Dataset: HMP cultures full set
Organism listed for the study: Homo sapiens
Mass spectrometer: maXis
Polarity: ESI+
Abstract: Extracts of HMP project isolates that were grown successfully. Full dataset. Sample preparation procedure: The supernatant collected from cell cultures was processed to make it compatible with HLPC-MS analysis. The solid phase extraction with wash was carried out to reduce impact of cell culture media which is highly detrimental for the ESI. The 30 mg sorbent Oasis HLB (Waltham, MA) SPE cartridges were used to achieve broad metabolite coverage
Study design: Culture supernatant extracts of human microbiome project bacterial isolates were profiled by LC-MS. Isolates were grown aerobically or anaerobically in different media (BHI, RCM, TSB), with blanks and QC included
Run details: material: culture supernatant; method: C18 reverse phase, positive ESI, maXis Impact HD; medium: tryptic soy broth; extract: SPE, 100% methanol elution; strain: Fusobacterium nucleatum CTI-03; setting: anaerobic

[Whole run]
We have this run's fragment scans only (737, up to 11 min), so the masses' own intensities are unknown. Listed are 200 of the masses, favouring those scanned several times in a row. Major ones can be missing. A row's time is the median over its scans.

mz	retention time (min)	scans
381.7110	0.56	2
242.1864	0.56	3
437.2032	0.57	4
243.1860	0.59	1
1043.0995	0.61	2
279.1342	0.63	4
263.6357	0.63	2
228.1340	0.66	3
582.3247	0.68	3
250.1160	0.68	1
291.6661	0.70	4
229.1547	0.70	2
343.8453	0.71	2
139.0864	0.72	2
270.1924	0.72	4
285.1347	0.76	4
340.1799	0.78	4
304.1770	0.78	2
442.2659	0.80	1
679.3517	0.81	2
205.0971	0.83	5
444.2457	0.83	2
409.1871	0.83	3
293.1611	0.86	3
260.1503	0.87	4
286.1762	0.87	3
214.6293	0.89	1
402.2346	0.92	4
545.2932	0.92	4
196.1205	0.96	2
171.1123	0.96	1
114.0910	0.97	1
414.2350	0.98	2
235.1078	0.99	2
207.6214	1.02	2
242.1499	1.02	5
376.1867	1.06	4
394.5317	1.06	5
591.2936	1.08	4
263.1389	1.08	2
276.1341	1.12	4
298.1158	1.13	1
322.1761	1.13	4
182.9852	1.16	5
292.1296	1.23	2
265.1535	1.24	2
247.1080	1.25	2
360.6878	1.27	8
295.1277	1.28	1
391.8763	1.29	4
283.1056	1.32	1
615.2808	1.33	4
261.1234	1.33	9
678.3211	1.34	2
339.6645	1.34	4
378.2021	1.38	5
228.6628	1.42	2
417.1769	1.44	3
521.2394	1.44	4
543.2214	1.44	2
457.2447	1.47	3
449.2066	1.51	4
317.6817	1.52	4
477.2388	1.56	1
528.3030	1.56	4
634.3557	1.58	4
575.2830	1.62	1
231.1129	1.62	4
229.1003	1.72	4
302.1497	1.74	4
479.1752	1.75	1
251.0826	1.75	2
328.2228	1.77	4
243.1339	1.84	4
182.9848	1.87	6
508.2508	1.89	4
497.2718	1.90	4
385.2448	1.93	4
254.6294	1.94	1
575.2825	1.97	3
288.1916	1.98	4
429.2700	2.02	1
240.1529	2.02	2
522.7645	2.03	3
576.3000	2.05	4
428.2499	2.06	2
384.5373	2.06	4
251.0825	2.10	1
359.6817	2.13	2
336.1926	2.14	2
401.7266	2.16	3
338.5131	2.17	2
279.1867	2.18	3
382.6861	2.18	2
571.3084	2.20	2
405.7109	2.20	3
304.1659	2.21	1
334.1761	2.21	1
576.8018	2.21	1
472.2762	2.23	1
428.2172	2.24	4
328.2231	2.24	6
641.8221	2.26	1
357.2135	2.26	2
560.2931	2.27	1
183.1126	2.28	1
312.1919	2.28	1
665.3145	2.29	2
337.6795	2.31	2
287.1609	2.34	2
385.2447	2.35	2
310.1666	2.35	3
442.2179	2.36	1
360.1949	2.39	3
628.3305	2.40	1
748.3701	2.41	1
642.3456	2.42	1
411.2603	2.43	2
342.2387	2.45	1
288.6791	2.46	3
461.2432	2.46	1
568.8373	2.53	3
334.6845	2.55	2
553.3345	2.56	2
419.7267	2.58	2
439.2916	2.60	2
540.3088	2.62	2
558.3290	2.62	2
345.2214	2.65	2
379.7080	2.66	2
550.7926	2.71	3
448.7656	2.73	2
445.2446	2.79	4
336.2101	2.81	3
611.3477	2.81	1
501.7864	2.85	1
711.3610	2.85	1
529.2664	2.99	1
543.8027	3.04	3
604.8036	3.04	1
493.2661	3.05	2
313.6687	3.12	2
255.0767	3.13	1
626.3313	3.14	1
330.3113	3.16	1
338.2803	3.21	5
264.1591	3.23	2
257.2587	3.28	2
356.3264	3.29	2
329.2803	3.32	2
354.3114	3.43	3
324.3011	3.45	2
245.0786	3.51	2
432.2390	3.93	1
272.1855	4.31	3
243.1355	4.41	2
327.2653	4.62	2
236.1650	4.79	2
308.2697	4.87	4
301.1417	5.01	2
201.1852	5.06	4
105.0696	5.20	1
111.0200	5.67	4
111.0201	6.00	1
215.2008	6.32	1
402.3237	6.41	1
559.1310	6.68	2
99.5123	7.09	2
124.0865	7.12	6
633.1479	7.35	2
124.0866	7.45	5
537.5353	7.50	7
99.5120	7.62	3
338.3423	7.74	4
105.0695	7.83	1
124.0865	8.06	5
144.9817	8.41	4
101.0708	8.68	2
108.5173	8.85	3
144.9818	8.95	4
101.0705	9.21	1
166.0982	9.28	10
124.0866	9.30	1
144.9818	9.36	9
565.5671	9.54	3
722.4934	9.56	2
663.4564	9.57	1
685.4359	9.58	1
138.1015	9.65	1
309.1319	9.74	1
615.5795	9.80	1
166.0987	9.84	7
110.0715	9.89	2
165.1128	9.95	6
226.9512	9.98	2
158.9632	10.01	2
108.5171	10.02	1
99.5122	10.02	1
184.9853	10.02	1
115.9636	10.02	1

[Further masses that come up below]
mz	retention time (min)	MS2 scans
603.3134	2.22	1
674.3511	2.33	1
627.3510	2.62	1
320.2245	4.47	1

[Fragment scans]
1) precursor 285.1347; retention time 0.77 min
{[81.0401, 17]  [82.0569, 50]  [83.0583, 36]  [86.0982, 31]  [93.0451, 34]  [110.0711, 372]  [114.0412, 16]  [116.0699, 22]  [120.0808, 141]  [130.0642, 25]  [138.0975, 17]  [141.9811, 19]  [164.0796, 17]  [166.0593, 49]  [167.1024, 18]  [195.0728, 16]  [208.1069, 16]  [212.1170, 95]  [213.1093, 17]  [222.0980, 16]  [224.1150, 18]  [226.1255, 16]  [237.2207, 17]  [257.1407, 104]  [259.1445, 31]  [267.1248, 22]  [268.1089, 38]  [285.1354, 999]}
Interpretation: [M+H]+ of C15H16N4O2; a weak lead is CYCLO(-HIS-PHE), O=C1NC(Cc2cnc[nH]2)C(=O)NC1Cc1ccccc1 or something close to it. Likely class: Carboxylic acids and derivatives.
Peak formulas, by exact mass:
m/z 285.1354 precursor
m/z 268.1089 C15H14N3O2+ (loss of NH3)
m/z 267.1248 C15H15N4O+ (loss of H2O)
m/z 257.1407 C14H17N4O+ (loss of CO)
m/z 212.1170 C13H14N3+ (loss of C2H3NO2)
m/z 208.1069 C10H14N3O2+ (loss of C5H3N)
m/z 166.0593 C7H8N3O2+
m/z 130.0642 C9H8N+
m/z 120.0808 C8H10N+
m/z 116.0699 C5H10NO2+
m/z 110.0711 C5H8N3+
m/z 93.0451 C5H5N2+

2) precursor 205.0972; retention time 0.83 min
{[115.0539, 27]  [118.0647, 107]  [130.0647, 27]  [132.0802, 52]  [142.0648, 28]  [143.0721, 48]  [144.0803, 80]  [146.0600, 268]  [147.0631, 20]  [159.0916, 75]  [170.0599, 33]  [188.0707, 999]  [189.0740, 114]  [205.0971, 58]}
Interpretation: [M+H]+, C11H12N2O2, NC(Cc1c[nH]c2ccccc12)C(=O)O, Tryptophan [level 2] Alternative with the same formula: O=C(O)CNCc1c[nH]c2ccccc12. Belongs to Organoheterocyclic compounds > Indoles and derivatives.
Peak formulas, by exact mass:
m/z 205.0971 precursor
m/z 188.0707 C11H10NO2+ (loss of NH3)
m/z 170.0599 C11H8NO+ (loss of H2O + NH3)
m/z 159.0916 C10H11N2+ (loss of CH2O2)
m/z 146.0600 C9H8NO+ (loss of C2H5NO)
m/z 144.0803 C10H10N+ (loss of CH3NO2)
m/z 142.0648 C10H8N+ (loss of CH5NO2)
m/z 132.0802 C9H10N+ (loss of C2H3NO2)
m/z 130.0647 C9H8N+ (loss of C2H5NO2)
m/z 118.0647 C8H8N+ (loss of C3H5NO2)
m/z 115.0539 C9H7+ (loss of C2H6N2O2)

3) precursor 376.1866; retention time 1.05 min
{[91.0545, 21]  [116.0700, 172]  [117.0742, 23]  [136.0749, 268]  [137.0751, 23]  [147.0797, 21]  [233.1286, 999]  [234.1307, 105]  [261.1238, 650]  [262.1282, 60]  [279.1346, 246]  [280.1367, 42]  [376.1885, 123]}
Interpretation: Likely Pro-Tyr-Pro, O=C(NC(Cc1ccc(O)cc1)C(=O)N1CCCC1C(=O)O)C1CCCN1 or a close isomer (C19H25N3O5, [M+H]+).
Peak formulas, by exact mass:
m/z 279.1346 C14H19N2O4+ (loss of C5H7NO)
m/z 261.1238 C14H17N2O3+
m/z 233.1286 C13H17N2O2+
m/z 136.0749 C8H10NO+
m/z 116.0700 C5H10NO2+

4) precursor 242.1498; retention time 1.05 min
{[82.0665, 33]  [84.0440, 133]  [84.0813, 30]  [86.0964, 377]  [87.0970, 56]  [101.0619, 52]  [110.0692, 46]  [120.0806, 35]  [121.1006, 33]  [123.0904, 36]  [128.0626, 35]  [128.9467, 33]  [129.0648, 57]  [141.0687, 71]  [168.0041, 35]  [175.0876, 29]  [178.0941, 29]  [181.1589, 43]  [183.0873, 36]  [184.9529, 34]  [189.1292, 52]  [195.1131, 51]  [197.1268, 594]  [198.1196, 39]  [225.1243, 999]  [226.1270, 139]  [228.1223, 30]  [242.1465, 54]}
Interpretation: [M+H]+ of C11H19N3O3; a weak lead is CC(C)CC1NC(=O)C(CCC(N)=O)NC1=O or something close to it. Likely class: Carboxylic acids and derivatives.
Peak formulas, by exact mass:
m/z 242.1465 precursor
m/z 225.1243 C11H17N2O3+ (loss of NH3)
m/z 197.1268 C10H17N2O2+ (loss of CH3NO)
m/z 195.1131 C10H15N2O2+ (loss of CH5NO)
m/z 129.0648 C5H9N2O2+
m/z 86.0964 C5H12N+
m/z 84.0440 C4H6NO+

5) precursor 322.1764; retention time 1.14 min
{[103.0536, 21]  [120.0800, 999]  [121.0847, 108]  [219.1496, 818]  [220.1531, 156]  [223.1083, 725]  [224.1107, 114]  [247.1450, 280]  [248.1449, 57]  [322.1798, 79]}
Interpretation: Likely Val-Phe-Gly, CC(C)C(N)C(=O)NC(Cc1ccccc1)C(=O)NCC(=O)O or a close isomer (C16H23N3O4, [M+H]+). Likely class: Polypeptides.
Peak formulas, by exact mass:
m/z 247.1450 C14H19N2O2+ (loss of C2H5NO2)
m/z 223.1083 C11H15N2O3+ (loss of C5H9NO)
m/z 219.1496 C13H19N2O+
m/z 120.0800 C8H10N+

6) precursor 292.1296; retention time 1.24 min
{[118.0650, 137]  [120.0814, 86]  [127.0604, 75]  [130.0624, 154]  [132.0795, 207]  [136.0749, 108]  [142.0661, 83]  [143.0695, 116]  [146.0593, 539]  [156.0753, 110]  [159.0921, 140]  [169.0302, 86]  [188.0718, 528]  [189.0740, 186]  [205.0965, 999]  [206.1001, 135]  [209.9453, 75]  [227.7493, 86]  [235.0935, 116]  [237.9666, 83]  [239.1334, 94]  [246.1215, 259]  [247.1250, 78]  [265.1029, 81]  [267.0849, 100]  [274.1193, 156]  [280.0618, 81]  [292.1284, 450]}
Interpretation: Likely NC(CO)C(=O)NC(Cc1c[nH]c2ccccc12)C(=O)O or a close isomer (C14H17N3O4, [M+H]+). Likely class: Carboxylic acids and derivatives.
Peak formulas, by exact mass:
m/z 292.1284 precursor
m/z 274.1193 C14H16N3O3+ (loss of H2O)
m/z 246.1215 C13H16N3O2+ (loss of CH2O2)
m/z 235.0935 C11H13N3O3+•
m/z 205.0965 C11H13N2O2+ (loss of C3H5NO2)
m/z 159.0921 C10H11N2+
m/z 156.0753 C6H10N3O2+
m/z 146.0593 C9H8NO+
m/z 143.0695 C7H11O3+
m/z 136.0749 C8H10NO+
m/z 132.0795 C9H10N+
m/z 120.0814 C8H10N+
m/z 118.0650 C8H8N+

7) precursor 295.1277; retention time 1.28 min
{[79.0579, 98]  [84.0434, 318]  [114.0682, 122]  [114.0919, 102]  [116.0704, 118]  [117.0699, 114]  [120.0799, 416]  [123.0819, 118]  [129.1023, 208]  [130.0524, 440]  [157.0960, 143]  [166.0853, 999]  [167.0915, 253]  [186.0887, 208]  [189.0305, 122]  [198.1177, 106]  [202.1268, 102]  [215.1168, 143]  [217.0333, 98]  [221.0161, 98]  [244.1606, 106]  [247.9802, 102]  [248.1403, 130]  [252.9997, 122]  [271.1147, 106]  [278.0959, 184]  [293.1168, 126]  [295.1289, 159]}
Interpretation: Tentatively Glutamylphenylalanine, NC(CCC(=O)NC(Cc1ccccc1)C(=O)O)C(=O)O (C14H18N2O5, [M+H]+). Likely class: Carboxylic acids and derivatives.
Peak formulas, by exact mass:
m/z 295.1289 precursor
m/z 215.1168 C13H15N2O+ (loss of CH4O4)
m/z 166.0853 C9H12NO2+
m/z 157.0960 C7H13N2O2+
m/z 130.0524 C8H6N2+•
m/z 129.1023 C6H13N2O+
m/z 120.0799 C8H10N+
m/z 117.0699 C9H9+
m/z 116.0704 C5H10NO2+
m/z 114.0919 C6H12NO+
m/z 84.0434 C4H6NO+
Chance of each structure for C14H18N2O5 [M+H]+:
Glutamylphenylalanine, NC(CCC(=O)NC(Cc1ccccc1)C(=O)O)C(=O)O, p=0.61
something else, p=0.39

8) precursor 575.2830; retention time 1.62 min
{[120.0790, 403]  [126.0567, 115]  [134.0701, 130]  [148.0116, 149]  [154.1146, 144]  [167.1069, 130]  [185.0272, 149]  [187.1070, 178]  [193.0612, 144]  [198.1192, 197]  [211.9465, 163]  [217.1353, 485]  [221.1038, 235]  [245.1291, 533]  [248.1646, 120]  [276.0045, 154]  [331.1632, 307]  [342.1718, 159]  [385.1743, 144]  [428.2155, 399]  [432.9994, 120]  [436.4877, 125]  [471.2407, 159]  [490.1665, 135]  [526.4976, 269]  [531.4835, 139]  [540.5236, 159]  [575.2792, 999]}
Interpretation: [M+H]+ of C27H38N6O8; a weak lead is NC(=O)CCC(NC(=O)C1CCCN1C(=O)C1CCCN1C(=O)C(N)Cc1ccccc1)C(=O)NC(CO)C(=O)O or something close to it. Likely class: Polypeptides. A better scan would help confirm this.
Peak formulas, by exact mass:
m/z 575.2792 precursor
m/z 471.2407 C21H35N4O8+
m/z 385.1743 C21H25N2O5+
m/z 331.1632 C18H23N2O4+
m/z 248.1646 C15H22NO2+
m/z 245.1291 C14H17N2O2+
m/z 193.0612 C9H9N2O3+
m/z 187.1070 C8H15N2O3+
m/z 167.1069 C10H15O2+
m/z 134.0701 C7H8N3+

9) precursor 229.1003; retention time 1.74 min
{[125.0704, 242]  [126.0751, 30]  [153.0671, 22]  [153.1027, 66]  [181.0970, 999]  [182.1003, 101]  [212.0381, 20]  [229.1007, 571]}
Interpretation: [M+H]+ of C10H16N2O2S; a weak lead is cyclo(methionylpropyl), CSCCC1NC(=O)C2CCCN2C1=O or something close to it.
Peak formulas, by exact mass:
m/z 229.1007 precursor
m/z 181.0970 C9H13N2O2+ (loss of CH4S)
m/z 153.1027 C8H13N2O+ (loss of C2H4OS)
m/z 125.0704 C6H9N2O+

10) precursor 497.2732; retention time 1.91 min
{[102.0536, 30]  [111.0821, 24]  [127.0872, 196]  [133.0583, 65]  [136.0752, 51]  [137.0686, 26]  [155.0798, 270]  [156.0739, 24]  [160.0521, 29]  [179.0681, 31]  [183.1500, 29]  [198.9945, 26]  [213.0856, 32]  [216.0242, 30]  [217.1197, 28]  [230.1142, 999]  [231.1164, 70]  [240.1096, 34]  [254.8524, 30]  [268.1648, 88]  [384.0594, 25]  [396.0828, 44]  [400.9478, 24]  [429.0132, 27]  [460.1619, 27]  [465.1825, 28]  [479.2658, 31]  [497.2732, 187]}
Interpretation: [M+H]+ of C22H36N6O7; a weak lead is CCC(C)C(NC(=O)C1CCCN1C(=O)CN)C(=O)N1CCCC1C(=O)NC(CC(N)=O)C(=O)O or something close to it. Likely class: Polypeptides.
Peak formulas, by exact mass:
m/z 497.2732 precursor
m/z 268.1648 C13H22N3O3+
m/z 136.0752 C8H10NO+
m/z 127.0872 C6H11N2O+

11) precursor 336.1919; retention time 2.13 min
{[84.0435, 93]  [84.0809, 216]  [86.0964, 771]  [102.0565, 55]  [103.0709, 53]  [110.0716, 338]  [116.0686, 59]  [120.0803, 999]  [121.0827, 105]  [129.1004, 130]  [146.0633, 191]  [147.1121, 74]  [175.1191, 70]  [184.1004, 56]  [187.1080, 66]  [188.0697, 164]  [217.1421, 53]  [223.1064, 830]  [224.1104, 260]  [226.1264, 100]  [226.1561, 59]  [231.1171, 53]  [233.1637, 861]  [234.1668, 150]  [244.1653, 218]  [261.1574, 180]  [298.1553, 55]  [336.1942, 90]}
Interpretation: [M+H]+ of C17H25N3O4; a weak lead is Leu-Phe-Gly, CC(C)CC(N)C(=O)NC(Cc1ccccc1)C(=O)NCC(=O)O or something close to it. Likely class: Polypeptides.
Peak formulas, by exact mass:
m/z 336.1942 precursor
m/z 261.1574 C15H21N2O2+ (loss of C2H5NO2)
m/z 244.1653 C11H22N3O3+ (loss of C6H4O)
m/z 233.1637 C14H21N2O+
m/z 223.1064 C11H15N2O3+
m/z 217.1421 C11H21O4+
m/z 188.0697 C11H10NO2+
m/z 187.1080 C8H15N2O3+
m/z 147.1121 C6H15N2O2+
m/z 120.0803 C8H10N+
m/z 110.0716 C5H8N3+
m/z 86.0964 C5H12N+
m/z 84.0809 C5H10N+
m/z 84.0435 C4H6NO+
Chance of each structure for C17H25N3O4 [M+H]+:
Leu-Phe-Gly, CC(C)CC(N)C(=O)NC(Cc1ccccc1)C(=O)NCC(=O)O, p=0.38
Ile-Phe-Gly, CCC(C)C(N)C(=O)NC(Cc1ccccc1)C(=O)NCC(=O)O, p=0.07
something else, p=0.55

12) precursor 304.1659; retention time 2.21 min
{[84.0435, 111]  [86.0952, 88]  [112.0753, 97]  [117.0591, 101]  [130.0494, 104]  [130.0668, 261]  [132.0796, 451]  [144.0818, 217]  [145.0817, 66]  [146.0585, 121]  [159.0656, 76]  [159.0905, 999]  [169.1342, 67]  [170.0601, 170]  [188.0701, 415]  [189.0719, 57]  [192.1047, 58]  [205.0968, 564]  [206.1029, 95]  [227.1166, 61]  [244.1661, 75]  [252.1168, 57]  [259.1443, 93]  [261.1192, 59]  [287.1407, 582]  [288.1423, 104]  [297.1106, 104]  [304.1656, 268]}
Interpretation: [M+H]+ of C16H21N3O3; a weak lead is tryptophylvaline, CC(C)C(NC(=O)C(N)Cc1c[nH]c2ccccc12)C(=O)O or something close to it. Likely class: Carboxylic acids and derivatives.
Peak formulas, by exact mass:
m/z 304.1656 precursor
m/z 259.1443 C15H19N2O2+ (loss of CH3NO)
m/z 227.1166 C14H15N2O+ (loss of C2H7NO2)
m/z 205.0968 C11H13N2O2+ (loss of C5H9NO)
m/z 188.0701 C11H10NO2+
m/z 170.0601 C11H8NO+
m/z 169.1342 C9H17N2O+
m/z 159.0905 C10H11N2+
m/z 146.0585 C9H8NO+
m/z 132.0796 C9H10N+
m/z 130.0494 C5H8NO3+
m/z 112.0753 C6H10NO+
m/z 86.0952 C5H12N+
m/z 84.0435 C4H6NO+

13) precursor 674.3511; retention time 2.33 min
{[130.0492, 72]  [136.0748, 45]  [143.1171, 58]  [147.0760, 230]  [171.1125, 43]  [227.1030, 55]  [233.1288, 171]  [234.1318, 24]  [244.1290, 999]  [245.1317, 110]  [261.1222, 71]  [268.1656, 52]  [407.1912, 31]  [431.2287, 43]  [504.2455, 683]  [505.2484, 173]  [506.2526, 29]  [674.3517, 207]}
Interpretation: [M+H]+ of C32H47N7O9; a weak lead is CC(N)C(=O)NC(C(=O)N1CCCC1C(=O)NC(Cc1ccc(O)cc1)C(=O)N1CCCC1C(=O)NC(CCC(N)=O)C(=O)O)C(C)C or something close to it.
Peak formulas, by exact mass:
m/z 674.3517 precursor
m/z 268.1656 C13H22N3O3+
m/z 261.1222 C14H17N2O3+
m/z 233.1288 C13H17N2O2+
m/z 171.1125 C8H15N2O2+
m/z 147.0760 C5H11N2O3+
m/z 143.1171 C7H15N2O+
m/z 136.0748 C8H10NO+
m/z 130.0492 C5H8NO3+

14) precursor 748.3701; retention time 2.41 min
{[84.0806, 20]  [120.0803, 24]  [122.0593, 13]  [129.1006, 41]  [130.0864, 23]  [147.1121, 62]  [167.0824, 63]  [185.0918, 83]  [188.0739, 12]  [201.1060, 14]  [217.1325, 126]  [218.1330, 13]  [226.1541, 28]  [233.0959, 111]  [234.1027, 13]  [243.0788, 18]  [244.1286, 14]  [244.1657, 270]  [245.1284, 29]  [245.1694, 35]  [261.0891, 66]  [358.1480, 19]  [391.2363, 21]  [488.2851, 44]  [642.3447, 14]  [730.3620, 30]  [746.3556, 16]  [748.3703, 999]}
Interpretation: Likely CSCCC(NC(=O)C(N)CCC(=O)O)C(=O)N1CCCC1C(=O)NC(Cc1ccccc1)C(=O)N1CCCC1C(=O)NC(CCCCN)C(=O)O or a close isomer (C35H53N7O9S, [M+H]+). Likely class: Polypeptides.
Peak formulas, by exact mass:
m/z 748.3703 precursor
m/z 730.3620 C35H52N7O8S+ (loss of H2O)
m/z 245.1284 C14H17N2O2+
m/z 244.1657 C11H22N3O3+
m/z 226.1541 C11H20N3O2+
m/z 217.1325 C13H17N2O+
m/z 201.1060 C9H17N2OS+
m/z 188.0739 C8H14NO2S+
m/z 185.0918 C8H13N2O3+
m/z 147.1121 C6H15N2O2+
m/z 130.0864 C6H12NO2+
m/z 122.0593 C7H8NO+
m/z 120.0803 C8H10N+
m/z 84.0806 C5H10N+

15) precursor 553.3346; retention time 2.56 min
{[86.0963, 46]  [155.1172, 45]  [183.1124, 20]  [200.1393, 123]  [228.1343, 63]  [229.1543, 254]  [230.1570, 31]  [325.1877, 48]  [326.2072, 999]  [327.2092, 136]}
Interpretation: [M+H]+ of C26H44N6O7; a weak lead is CCC(C)C(NC(=O)C(N)CC(N)=O)C(=O)N1CCCC1C(=O)N1CCCC1C(=O)NC(CC(C)C)C(=O)O or something close to it. Likely class: Polypeptides.
Peak formulas, by exact mass:
m/z 326.2072 C16H28N3O4+
m/z 229.1543 C11H21N2O3+
m/z 228.1343 C10H18N3O3+
m/z 200.1393 C9H18N3O2+
m/z 155.1172 C8H15N2O+
m/z 86.0963 C5H12N+

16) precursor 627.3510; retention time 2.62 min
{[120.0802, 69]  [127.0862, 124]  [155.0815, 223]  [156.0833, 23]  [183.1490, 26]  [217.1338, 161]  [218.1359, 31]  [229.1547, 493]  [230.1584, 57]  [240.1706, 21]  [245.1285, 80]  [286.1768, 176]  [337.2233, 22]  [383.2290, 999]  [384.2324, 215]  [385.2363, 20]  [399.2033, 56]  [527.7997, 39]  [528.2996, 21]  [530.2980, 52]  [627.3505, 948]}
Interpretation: Likely Isoleucine, L-prolyl-phenylalanyl-prolylglycyl-prolyl-, CCC(C)C(NC(=O)C1CCCN1C(=O)CNC(=O)C1CCCN1C(=O)C(Cc1ccccc1)NC(=O)C1CCCN1)C(=O)O or a close isomer (C32H46N6O7, [M+H]+). Likely class: Polypeptides.
Peak formulas, by exact mass:
m/z 627.3505 precursor
m/z 530.2980 C27H40N5O6+ (loss of C5H7NO)
m/z 399.2033 C21H27N4O4+
m/z 245.1285 C14H17N2O2+
m/z 229.1547 C11H21N2O3+
m/z 217.1338 C13H17N2O+
m/z 155.0815 C7H11N2O2+
m/z 127.0862 C6H11N2O+
m/z 120.0802 C8H10N+

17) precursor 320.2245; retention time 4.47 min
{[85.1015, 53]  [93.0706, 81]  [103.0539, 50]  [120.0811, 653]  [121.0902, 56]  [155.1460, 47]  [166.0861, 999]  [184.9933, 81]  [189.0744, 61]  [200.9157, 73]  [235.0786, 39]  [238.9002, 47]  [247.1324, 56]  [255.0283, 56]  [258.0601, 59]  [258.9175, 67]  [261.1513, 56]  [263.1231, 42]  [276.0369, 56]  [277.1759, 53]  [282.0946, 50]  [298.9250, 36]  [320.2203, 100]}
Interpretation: [M+H]+ of C19H29NO3; a weak lead is Phe-C10:0, CCCCCCCCCC(=O)NC(Cc1ccccc1)C(=O)O or something close to it. Likely class: Carboxylic acids and derivatives. A better scan would help confirm this.
Peak formulas, by exact mass:
m/z 320.2203 precursor
m/z 247.1324 C15H19O3+ (loss of C4H11N)
m/z 166.0861 C9H12NO2+
m/z 120.0811 C8H10N+
m/z 103.0539 C8H7+
m/z 93.0706 C7H9+
m/z 85.1015 C6H13+
Chance of each structure for C19H29NO3 [M+H]+:
Phe-C10:0, CCCCCCCCCC(=O)NC(Cc1ccccc1)C(=O)O, p=0.39
2-(3,7-dimethyloctanoylamino)-3-phenylpropanoic acid, CC(C)CCCC(C)CC(=O)NC(Cc1ccccc1)C(=O)O, p=0.03
something else, p=0.58

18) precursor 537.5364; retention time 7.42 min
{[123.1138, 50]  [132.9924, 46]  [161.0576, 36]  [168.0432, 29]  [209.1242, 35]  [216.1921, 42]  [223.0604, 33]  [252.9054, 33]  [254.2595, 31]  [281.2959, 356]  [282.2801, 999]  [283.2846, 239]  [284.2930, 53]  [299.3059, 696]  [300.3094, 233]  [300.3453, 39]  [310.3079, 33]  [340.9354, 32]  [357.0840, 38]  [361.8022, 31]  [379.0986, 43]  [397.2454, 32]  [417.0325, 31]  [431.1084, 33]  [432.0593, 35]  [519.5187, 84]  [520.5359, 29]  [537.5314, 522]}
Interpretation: [M+H]+ of C34H68N2O2; a weak lead is N-[2-(hexadecanoylamino)ethyl]hexadecanamide, CCCCCCCCCCCCCCCC(=O)NCCNC(=O)CCCCCCCCCCCCCCC or something close to it. Likely class: Fatty Acyls.
Peak formulas, by exact mass:
m/z 537.5314 precursor
m/z 299.3059 C18H39N2O+
m/z 284.2930 C18H38NO+
m/z 282.2801 C18H36NO+
m/z 281.2959 C18H37N2+

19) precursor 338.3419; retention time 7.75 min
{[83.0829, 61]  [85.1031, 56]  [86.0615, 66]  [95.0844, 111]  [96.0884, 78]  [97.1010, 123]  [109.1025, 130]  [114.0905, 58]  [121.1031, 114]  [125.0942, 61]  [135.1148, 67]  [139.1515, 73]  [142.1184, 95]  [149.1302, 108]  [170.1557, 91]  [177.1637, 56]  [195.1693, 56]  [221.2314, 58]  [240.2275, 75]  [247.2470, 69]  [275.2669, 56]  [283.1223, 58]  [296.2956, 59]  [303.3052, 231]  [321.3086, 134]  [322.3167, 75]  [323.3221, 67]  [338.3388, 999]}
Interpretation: Likely the lipid FA 22:1 amide (C22H43NO, [M+H]+).

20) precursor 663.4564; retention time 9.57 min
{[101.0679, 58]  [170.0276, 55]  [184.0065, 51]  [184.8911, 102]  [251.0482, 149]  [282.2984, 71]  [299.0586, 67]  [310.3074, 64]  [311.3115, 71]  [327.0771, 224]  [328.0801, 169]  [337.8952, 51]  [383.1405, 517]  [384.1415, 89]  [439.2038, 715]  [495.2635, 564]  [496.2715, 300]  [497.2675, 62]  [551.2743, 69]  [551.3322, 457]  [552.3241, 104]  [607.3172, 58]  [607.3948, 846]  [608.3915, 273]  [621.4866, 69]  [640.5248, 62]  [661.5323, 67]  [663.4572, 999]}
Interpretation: [M+H]+ of C42H63O4P, probably Tris(2,4-di-tert-butylphenyl)phosphate, CC(C)(C)c1ccc(OP(=O)(Oc2ccc(C(C)(C)C)cc2C(C)(C)C)Oc2ccc(C(C)(C)C)cc2C(C)(C)C)c(C(C)(C)C)c1. Likely class: Organic phosphoric acids and derivatives.
Peak formulas, by exact mass:
m/z 663.4572 precursor
m/z 496.2715 C30H41O4P+•
m/z 495.2635 C30H40O4P+
m/z 439.2038 C26H32O4P+
m/z 383.1405 C22H24O4P+
Chance of each structure for C42H63O4P [M+H]+:
Tris(2,4-di-tert-butylphenyl)phosphate, CC(C)(C)c1ccc(OP(=O)(Oc2ccc(C(C)(C)C)cc2C(C)(C)C)Oc2ccc(C(C)(C)C)cc2C(C)(C)C)c(C(C)(C)C)c1, p=0.79
something else, p=0.21

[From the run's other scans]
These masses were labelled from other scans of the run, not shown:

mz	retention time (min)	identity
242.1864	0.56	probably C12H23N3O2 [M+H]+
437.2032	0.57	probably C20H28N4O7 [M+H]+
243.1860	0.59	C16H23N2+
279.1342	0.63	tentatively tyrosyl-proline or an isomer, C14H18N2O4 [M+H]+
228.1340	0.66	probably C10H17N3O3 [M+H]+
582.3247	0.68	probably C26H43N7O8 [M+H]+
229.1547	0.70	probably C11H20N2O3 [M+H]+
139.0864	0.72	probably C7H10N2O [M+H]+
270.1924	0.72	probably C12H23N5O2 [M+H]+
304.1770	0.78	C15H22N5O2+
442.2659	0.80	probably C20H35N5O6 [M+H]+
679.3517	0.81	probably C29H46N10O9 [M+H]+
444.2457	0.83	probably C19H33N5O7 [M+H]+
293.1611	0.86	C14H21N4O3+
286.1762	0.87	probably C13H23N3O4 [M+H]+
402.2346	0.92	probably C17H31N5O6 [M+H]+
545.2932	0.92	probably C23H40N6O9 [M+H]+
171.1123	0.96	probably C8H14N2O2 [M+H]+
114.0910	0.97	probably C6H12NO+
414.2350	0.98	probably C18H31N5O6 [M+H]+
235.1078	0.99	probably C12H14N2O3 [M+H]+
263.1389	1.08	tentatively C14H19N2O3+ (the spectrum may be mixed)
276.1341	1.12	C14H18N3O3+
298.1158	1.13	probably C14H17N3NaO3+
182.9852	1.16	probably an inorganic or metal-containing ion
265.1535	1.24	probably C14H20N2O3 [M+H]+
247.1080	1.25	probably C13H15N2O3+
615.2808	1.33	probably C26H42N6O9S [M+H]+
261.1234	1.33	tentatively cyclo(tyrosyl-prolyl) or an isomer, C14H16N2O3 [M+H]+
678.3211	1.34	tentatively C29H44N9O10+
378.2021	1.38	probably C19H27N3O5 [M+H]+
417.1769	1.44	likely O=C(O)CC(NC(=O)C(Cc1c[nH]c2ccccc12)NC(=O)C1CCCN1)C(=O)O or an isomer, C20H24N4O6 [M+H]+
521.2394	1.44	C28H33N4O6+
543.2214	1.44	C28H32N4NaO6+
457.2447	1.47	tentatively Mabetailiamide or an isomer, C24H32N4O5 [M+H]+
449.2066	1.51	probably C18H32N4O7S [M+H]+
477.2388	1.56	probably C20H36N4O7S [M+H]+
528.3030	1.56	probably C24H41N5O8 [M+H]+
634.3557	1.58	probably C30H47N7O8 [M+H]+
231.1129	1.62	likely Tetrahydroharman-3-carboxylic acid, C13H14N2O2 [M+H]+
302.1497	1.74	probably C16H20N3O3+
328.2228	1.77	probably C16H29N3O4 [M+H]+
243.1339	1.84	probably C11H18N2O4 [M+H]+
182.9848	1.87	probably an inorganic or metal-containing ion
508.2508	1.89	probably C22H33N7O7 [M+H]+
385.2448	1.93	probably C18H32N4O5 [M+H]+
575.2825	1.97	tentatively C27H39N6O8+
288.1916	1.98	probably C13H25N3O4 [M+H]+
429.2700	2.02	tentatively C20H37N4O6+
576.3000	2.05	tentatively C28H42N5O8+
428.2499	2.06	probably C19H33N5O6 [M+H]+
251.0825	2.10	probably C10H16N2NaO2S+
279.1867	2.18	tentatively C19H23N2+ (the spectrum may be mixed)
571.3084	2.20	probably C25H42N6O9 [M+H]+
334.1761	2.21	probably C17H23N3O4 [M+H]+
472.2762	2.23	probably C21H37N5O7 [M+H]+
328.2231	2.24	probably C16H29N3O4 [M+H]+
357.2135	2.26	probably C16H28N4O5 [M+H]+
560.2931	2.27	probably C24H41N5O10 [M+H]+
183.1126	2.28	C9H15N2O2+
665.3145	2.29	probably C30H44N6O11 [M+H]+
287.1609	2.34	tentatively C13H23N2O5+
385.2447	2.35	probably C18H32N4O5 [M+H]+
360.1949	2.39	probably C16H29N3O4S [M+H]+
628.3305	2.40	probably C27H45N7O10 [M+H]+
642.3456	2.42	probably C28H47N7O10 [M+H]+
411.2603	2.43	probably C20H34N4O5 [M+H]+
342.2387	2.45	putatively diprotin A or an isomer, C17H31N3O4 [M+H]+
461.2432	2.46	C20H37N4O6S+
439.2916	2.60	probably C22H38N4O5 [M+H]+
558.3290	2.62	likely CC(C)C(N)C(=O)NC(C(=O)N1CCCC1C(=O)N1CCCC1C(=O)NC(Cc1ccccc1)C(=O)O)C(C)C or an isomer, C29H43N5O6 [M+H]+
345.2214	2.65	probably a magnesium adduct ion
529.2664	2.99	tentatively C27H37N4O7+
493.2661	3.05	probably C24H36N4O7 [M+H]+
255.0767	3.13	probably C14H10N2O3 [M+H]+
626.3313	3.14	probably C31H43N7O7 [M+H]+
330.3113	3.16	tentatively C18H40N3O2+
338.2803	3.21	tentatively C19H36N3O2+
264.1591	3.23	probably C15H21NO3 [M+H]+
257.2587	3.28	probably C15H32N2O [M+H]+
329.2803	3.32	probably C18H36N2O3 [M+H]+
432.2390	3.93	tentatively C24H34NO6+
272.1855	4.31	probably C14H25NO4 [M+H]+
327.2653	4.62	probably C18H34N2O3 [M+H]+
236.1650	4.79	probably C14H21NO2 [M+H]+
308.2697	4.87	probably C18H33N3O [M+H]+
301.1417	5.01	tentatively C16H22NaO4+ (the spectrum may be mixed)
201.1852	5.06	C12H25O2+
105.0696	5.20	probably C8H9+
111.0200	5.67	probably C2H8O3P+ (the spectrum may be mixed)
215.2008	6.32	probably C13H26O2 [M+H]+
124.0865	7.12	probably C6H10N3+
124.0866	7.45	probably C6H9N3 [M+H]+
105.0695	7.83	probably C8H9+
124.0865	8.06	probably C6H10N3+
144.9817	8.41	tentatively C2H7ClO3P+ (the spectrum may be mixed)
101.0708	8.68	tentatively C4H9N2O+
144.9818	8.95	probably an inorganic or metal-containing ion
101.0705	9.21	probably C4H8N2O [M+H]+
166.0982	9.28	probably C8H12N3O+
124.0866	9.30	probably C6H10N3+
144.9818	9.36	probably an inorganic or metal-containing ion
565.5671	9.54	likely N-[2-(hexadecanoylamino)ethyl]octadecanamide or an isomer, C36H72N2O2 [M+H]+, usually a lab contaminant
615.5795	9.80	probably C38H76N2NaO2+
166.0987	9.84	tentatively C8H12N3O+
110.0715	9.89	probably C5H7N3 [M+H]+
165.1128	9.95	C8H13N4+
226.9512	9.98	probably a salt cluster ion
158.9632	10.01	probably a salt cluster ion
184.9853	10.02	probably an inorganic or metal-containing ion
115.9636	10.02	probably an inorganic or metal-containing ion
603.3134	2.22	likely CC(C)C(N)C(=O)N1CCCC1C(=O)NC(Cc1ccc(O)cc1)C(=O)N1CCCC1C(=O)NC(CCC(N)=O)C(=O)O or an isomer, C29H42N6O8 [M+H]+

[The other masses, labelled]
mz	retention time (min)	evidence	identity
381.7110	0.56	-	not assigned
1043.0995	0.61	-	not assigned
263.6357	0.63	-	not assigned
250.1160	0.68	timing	probably [M+Na]+ of the molecule that gives 228.1340 (C10H17N3O3)
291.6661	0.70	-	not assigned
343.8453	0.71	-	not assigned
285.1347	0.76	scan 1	tentatively CYCLO(-HIS-PHE) or an isomer, C15H16N4O2 [M+H]+
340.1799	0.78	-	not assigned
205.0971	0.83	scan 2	putatively Tryptophan or an isomer, C11H12N2O2 [M+H]+
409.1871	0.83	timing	probably [2M+H]+ of the molecule that gives 205.0971 (putatively Tryptophan or an isomer)
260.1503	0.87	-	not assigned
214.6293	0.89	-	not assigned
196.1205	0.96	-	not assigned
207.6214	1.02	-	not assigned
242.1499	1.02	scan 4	tentatively CC(C)CC1NC(=O)C(CCC(N)=O)NC1=O or an isomer, C11H19N3O3 [M+H]+
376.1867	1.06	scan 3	likely Pro-Tyr-Pro or an isomer, C19H25N3O5 [M+H]+
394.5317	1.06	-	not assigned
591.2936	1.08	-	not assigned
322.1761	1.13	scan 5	likely Val-Phe-Gly or an isomer, C16H23N3O4 [M+H]+
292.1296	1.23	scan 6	likely NC(CO)C(=O)NC(Cc1c[nH]c2ccccc12)C(=O)O or an isomer, C14H17N3O4 [M+H]+
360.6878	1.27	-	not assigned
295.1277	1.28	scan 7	tentatively Glutamylphenylalanine, C14H18N2O5 [M+H]+
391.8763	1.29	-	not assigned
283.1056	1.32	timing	probably [M+Na]+ of the molecule that gives 261.1234 (tentatively cyclo(tyrosyl-prolyl) or an isomer)
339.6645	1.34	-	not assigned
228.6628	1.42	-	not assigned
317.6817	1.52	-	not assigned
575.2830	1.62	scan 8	tentatively NC(=O)CCC(NC(=O)C1CCCN1C(=O)C1CCCN1C(=O)C(N)Cc1ccccc1)C(=O)NC(CO)C(=O)O or an isomer, C27H38N6O8 [M+H]+
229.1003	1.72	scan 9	tentatively cyclo(methionylpropyl) or an isomer, C10H16N2O2S [M+H]+
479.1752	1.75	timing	probably [2M+Na]+ of the molecule that gives 229.1003 (tentatively cyclo(methionylpropyl) or an isomer)
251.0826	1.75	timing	probably [M+Na]+ of the molecule that gives 229.1003 (tentatively cyclo(methionylpropyl) or an isomer)
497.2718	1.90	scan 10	tentatively CCC(C)C(NC(=O)C1CCCN1C(=O)CN)C(=O)N1CCCC1C(=O)NC(CC(N)=O)C(=O)O or an isomer, C22H36N6O7 [M+H]+
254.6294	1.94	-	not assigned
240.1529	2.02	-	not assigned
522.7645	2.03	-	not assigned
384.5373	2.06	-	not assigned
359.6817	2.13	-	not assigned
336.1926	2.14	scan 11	tentatively Leu-Phe-Gly or an isomer, C17H25N3O4 [M+H]+
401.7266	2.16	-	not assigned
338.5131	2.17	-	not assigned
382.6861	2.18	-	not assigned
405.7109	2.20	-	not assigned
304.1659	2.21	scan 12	tentatively tryptophylvaline or an isomer, C16H21N3O3 [M+H]+
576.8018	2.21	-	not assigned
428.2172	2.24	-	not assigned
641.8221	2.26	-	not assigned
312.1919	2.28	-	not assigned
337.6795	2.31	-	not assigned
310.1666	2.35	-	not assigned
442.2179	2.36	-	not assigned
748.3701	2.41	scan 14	likely CSCCC(NC(=O)C(N)CCC(=O)O)C(=O)N1CCCC1C(=O)NC(Cc1ccccc1)C(=O)N1CCCC1C(=O)NC(CCCCN)C(=O)O or an isomer, C35H53N7O9S [M+H]+
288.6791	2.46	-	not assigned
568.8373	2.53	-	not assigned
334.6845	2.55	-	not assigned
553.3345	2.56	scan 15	tentatively CCC(C)C(NC(=O)C(N)CC(N)=O)C(=O)N1CCCC1C(=O)N1CCCC1C(=O)NC(CC(C)C)C(=O)O or an isomer, C26H44N6O7 [M+H]+
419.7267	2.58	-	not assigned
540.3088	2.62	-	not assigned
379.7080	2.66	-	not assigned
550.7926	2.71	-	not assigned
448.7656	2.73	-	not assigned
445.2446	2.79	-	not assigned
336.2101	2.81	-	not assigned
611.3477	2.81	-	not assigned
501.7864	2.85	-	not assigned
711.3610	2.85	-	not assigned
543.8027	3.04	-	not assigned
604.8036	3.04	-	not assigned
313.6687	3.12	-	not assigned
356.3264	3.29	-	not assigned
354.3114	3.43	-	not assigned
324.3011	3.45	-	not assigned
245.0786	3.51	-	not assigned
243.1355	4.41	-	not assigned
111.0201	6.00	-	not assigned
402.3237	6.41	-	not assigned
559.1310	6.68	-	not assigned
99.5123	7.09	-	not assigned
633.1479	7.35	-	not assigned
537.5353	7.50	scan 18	tentatively N-[2-(hexadecanoylamino)ethyl]hexadecanamide or an isomer, C34H68N2O2 [M+H]+, usually a lab contaminant
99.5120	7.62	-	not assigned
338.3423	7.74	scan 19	likely FA 22:1 amide, C22H43NO [M+H]+, usually a lab contaminant
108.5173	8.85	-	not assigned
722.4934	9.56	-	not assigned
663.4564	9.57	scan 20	likely Tris(2,4-di-tert-butylphenyl)phosphate, C42H63O4P [M+H]+, usually a lab contaminant
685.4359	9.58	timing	probably [M+Na]+ of the molecule that gives 663.4564 (likely Tris(2,4-di-tert-butylphenyl)phosphate), usually a lab contaminant
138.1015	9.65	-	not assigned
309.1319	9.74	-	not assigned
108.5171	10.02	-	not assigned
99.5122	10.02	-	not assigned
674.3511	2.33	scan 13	tentatively CC(N)C(=O)NC(C(=O)N1CCCC1C(=O)NC(Cc1ccc(O)cc1)C(=O)N1CCCC1C(=O)NC(CCC(N)=O)C(=O)O)C(C)C or an isomer, C32H47N7O9 [M+H]+
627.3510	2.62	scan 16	likely Isoleucine, L-prolyl-phenylalanyl-prolylglycyl-prolyl- or an isomer, C32H46N6O7 [M+H]+
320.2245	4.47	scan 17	tentatively Phe-C10:0 or an isomer, C19H29NO3 [M+H]+

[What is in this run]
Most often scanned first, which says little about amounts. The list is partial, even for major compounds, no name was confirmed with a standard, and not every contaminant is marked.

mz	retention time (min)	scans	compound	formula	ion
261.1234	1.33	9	tentatively cyclo(tyrosyl-prolyl) or an isomer	C14H16N2O3	[M+H]+
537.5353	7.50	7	tentatively N-[2-(hexadecanoylamino)ethyl]hexadecanamide or an isomer, usually a lab contaminant	C34H68N2O2	[M+H]+
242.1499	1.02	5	tentatively CC(C)CC1NC(=O)C(CCC(N)=O)NC1=O or an isomer	C11H19N3O3	[M+H]+
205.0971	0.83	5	putatively Tryptophan or an isomer	C11H12N2O2	[M+H]+
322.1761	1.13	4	likely Val-Phe-Gly or an isomer	C16H23N3O4	[M+H]+
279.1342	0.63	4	tentatively tyrosyl-proline or an isomer	C14H18N2O4	[M+H]+
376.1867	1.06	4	likely Pro-Tyr-Pro or an isomer	C19H25N3O5	[M+H]+
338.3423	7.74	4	likely FA 22:1 amide, usually a lab contaminant	C22H43NO	[M+H]+
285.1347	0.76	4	tentatively CYCLO(-HIS-PHE) or an isomer	C15H16N4O2	[M+H]+
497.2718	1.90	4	tentatively CCC(C)C(NC(=O)C1CCCN1C(=O)CN)C(=O)N1CCCC1C(=O)NC(CC(N)=O)C(=O)O or an isomer	C22H36N6O7	[M+H]+
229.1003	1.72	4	tentatively cyclo(methionylpropyl) or an isomer	C10H16N2O2S	[M+H]+
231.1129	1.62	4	likely Tetrahydroharman-3-carboxylic acid	C13H14N2O2	[M+H]+
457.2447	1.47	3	tentatively Mabetailiamide or an isomer	C24H32N4O5	[M+H]+
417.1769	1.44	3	likely O=C(O)CC(NC(=O)C(Cc1c[nH]c2ccccc12)NC(=O)C1CCCN1)C(=O)O or an isomer	C20H24N4O6	[M+H]+
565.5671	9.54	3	likely N-[2-(hexadecanoylamino)ethyl]octadecanamide or an isomer, usually a lab contaminant	C36H72N2O2	[M+H]+
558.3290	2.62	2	likely CC(C)C(N)C(=O)NC(C(=O)N1CCCC1C(=O)N1CCCC1C(=O)NC(Cc1ccccc1)C(=O)O)C(C)C or an isomer	C29H43N5O6	[M+H]+
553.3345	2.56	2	tentatively CCC(C)C(NC(=O)C(N)CC(N)=O)C(=O)N1CCCC1C(=O)N1CCCC1C(=O)NC(CC(C)C)C(=O)O or an isomer	C26H44N6O7	[M+H]+
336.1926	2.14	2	tentatively Leu-Phe-Gly or an isomer	C17H25N3O4	[M+H]+
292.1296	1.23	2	likely NC(CO)C(=O)NC(Cc1c[nH]c2ccccc12)C(=O)O or an isomer	C14H17N3O4	[M+H]+
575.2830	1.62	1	tentatively NC(=O)CCC(NC(=O)C1CCCN1C(=O)C1CCCN1C(=O)C(N)Cc1ccccc1)C(=O)NC(CO)C(=O)O or an isomer	C27H38N6O8	[M+H]+
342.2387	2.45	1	putatively diprotin A or an isomer	C17H31N3O4	[M+H]+
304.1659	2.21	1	tentatively tryptophylvaline or an isomer	C16H21N3O3	[M+H]+
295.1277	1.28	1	tentatively Glutamylphenylalanine	C14H18N2O5	[M+H]+
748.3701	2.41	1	likely CSCCC(NC(=O)C(N)CCC(=O)O)C(=O)N1CCCC1C(=O)NC(Cc1ccccc1)C(=O)N1CCCC1C(=O)NC(CCCCN)C(=O)O or an isomer	C35H53N7O9S	[M+H]+
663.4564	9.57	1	likely Tris(2,4-di-tert-butylphenyl)phosphate, usually a lab contaminant	C42H63O4P	[M+H]+
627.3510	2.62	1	likely Isoleucine, L-prolyl-phenylalanyl-prolylglycyl-prolyl- or an isomer	C32H46N6O7	[M+H]+
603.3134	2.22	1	likely CC(C)C(N)C(=O)N1CCCC1C(=O)NC(Cc1ccc(O)cc1)C(=O)N1CCCC1C(=O)NC(CCC(N)=O)C(=O)O or an isomer	C29H42N6O8	[M+H]+
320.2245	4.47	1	tentatively Phe-C10:0 or an isomer	C19H29NO3	[M+H]+
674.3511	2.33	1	tentatively CC(N)C(=O)NC(C(=O)N1CCCC1C(=O)NC(Cc1ccc(O)cc1)C(=O)N1CCCC1C(=O)NC(CCC(N)=O)C(=O)O)C(C)C or an isomer	C32H47N7O9	[M+H]+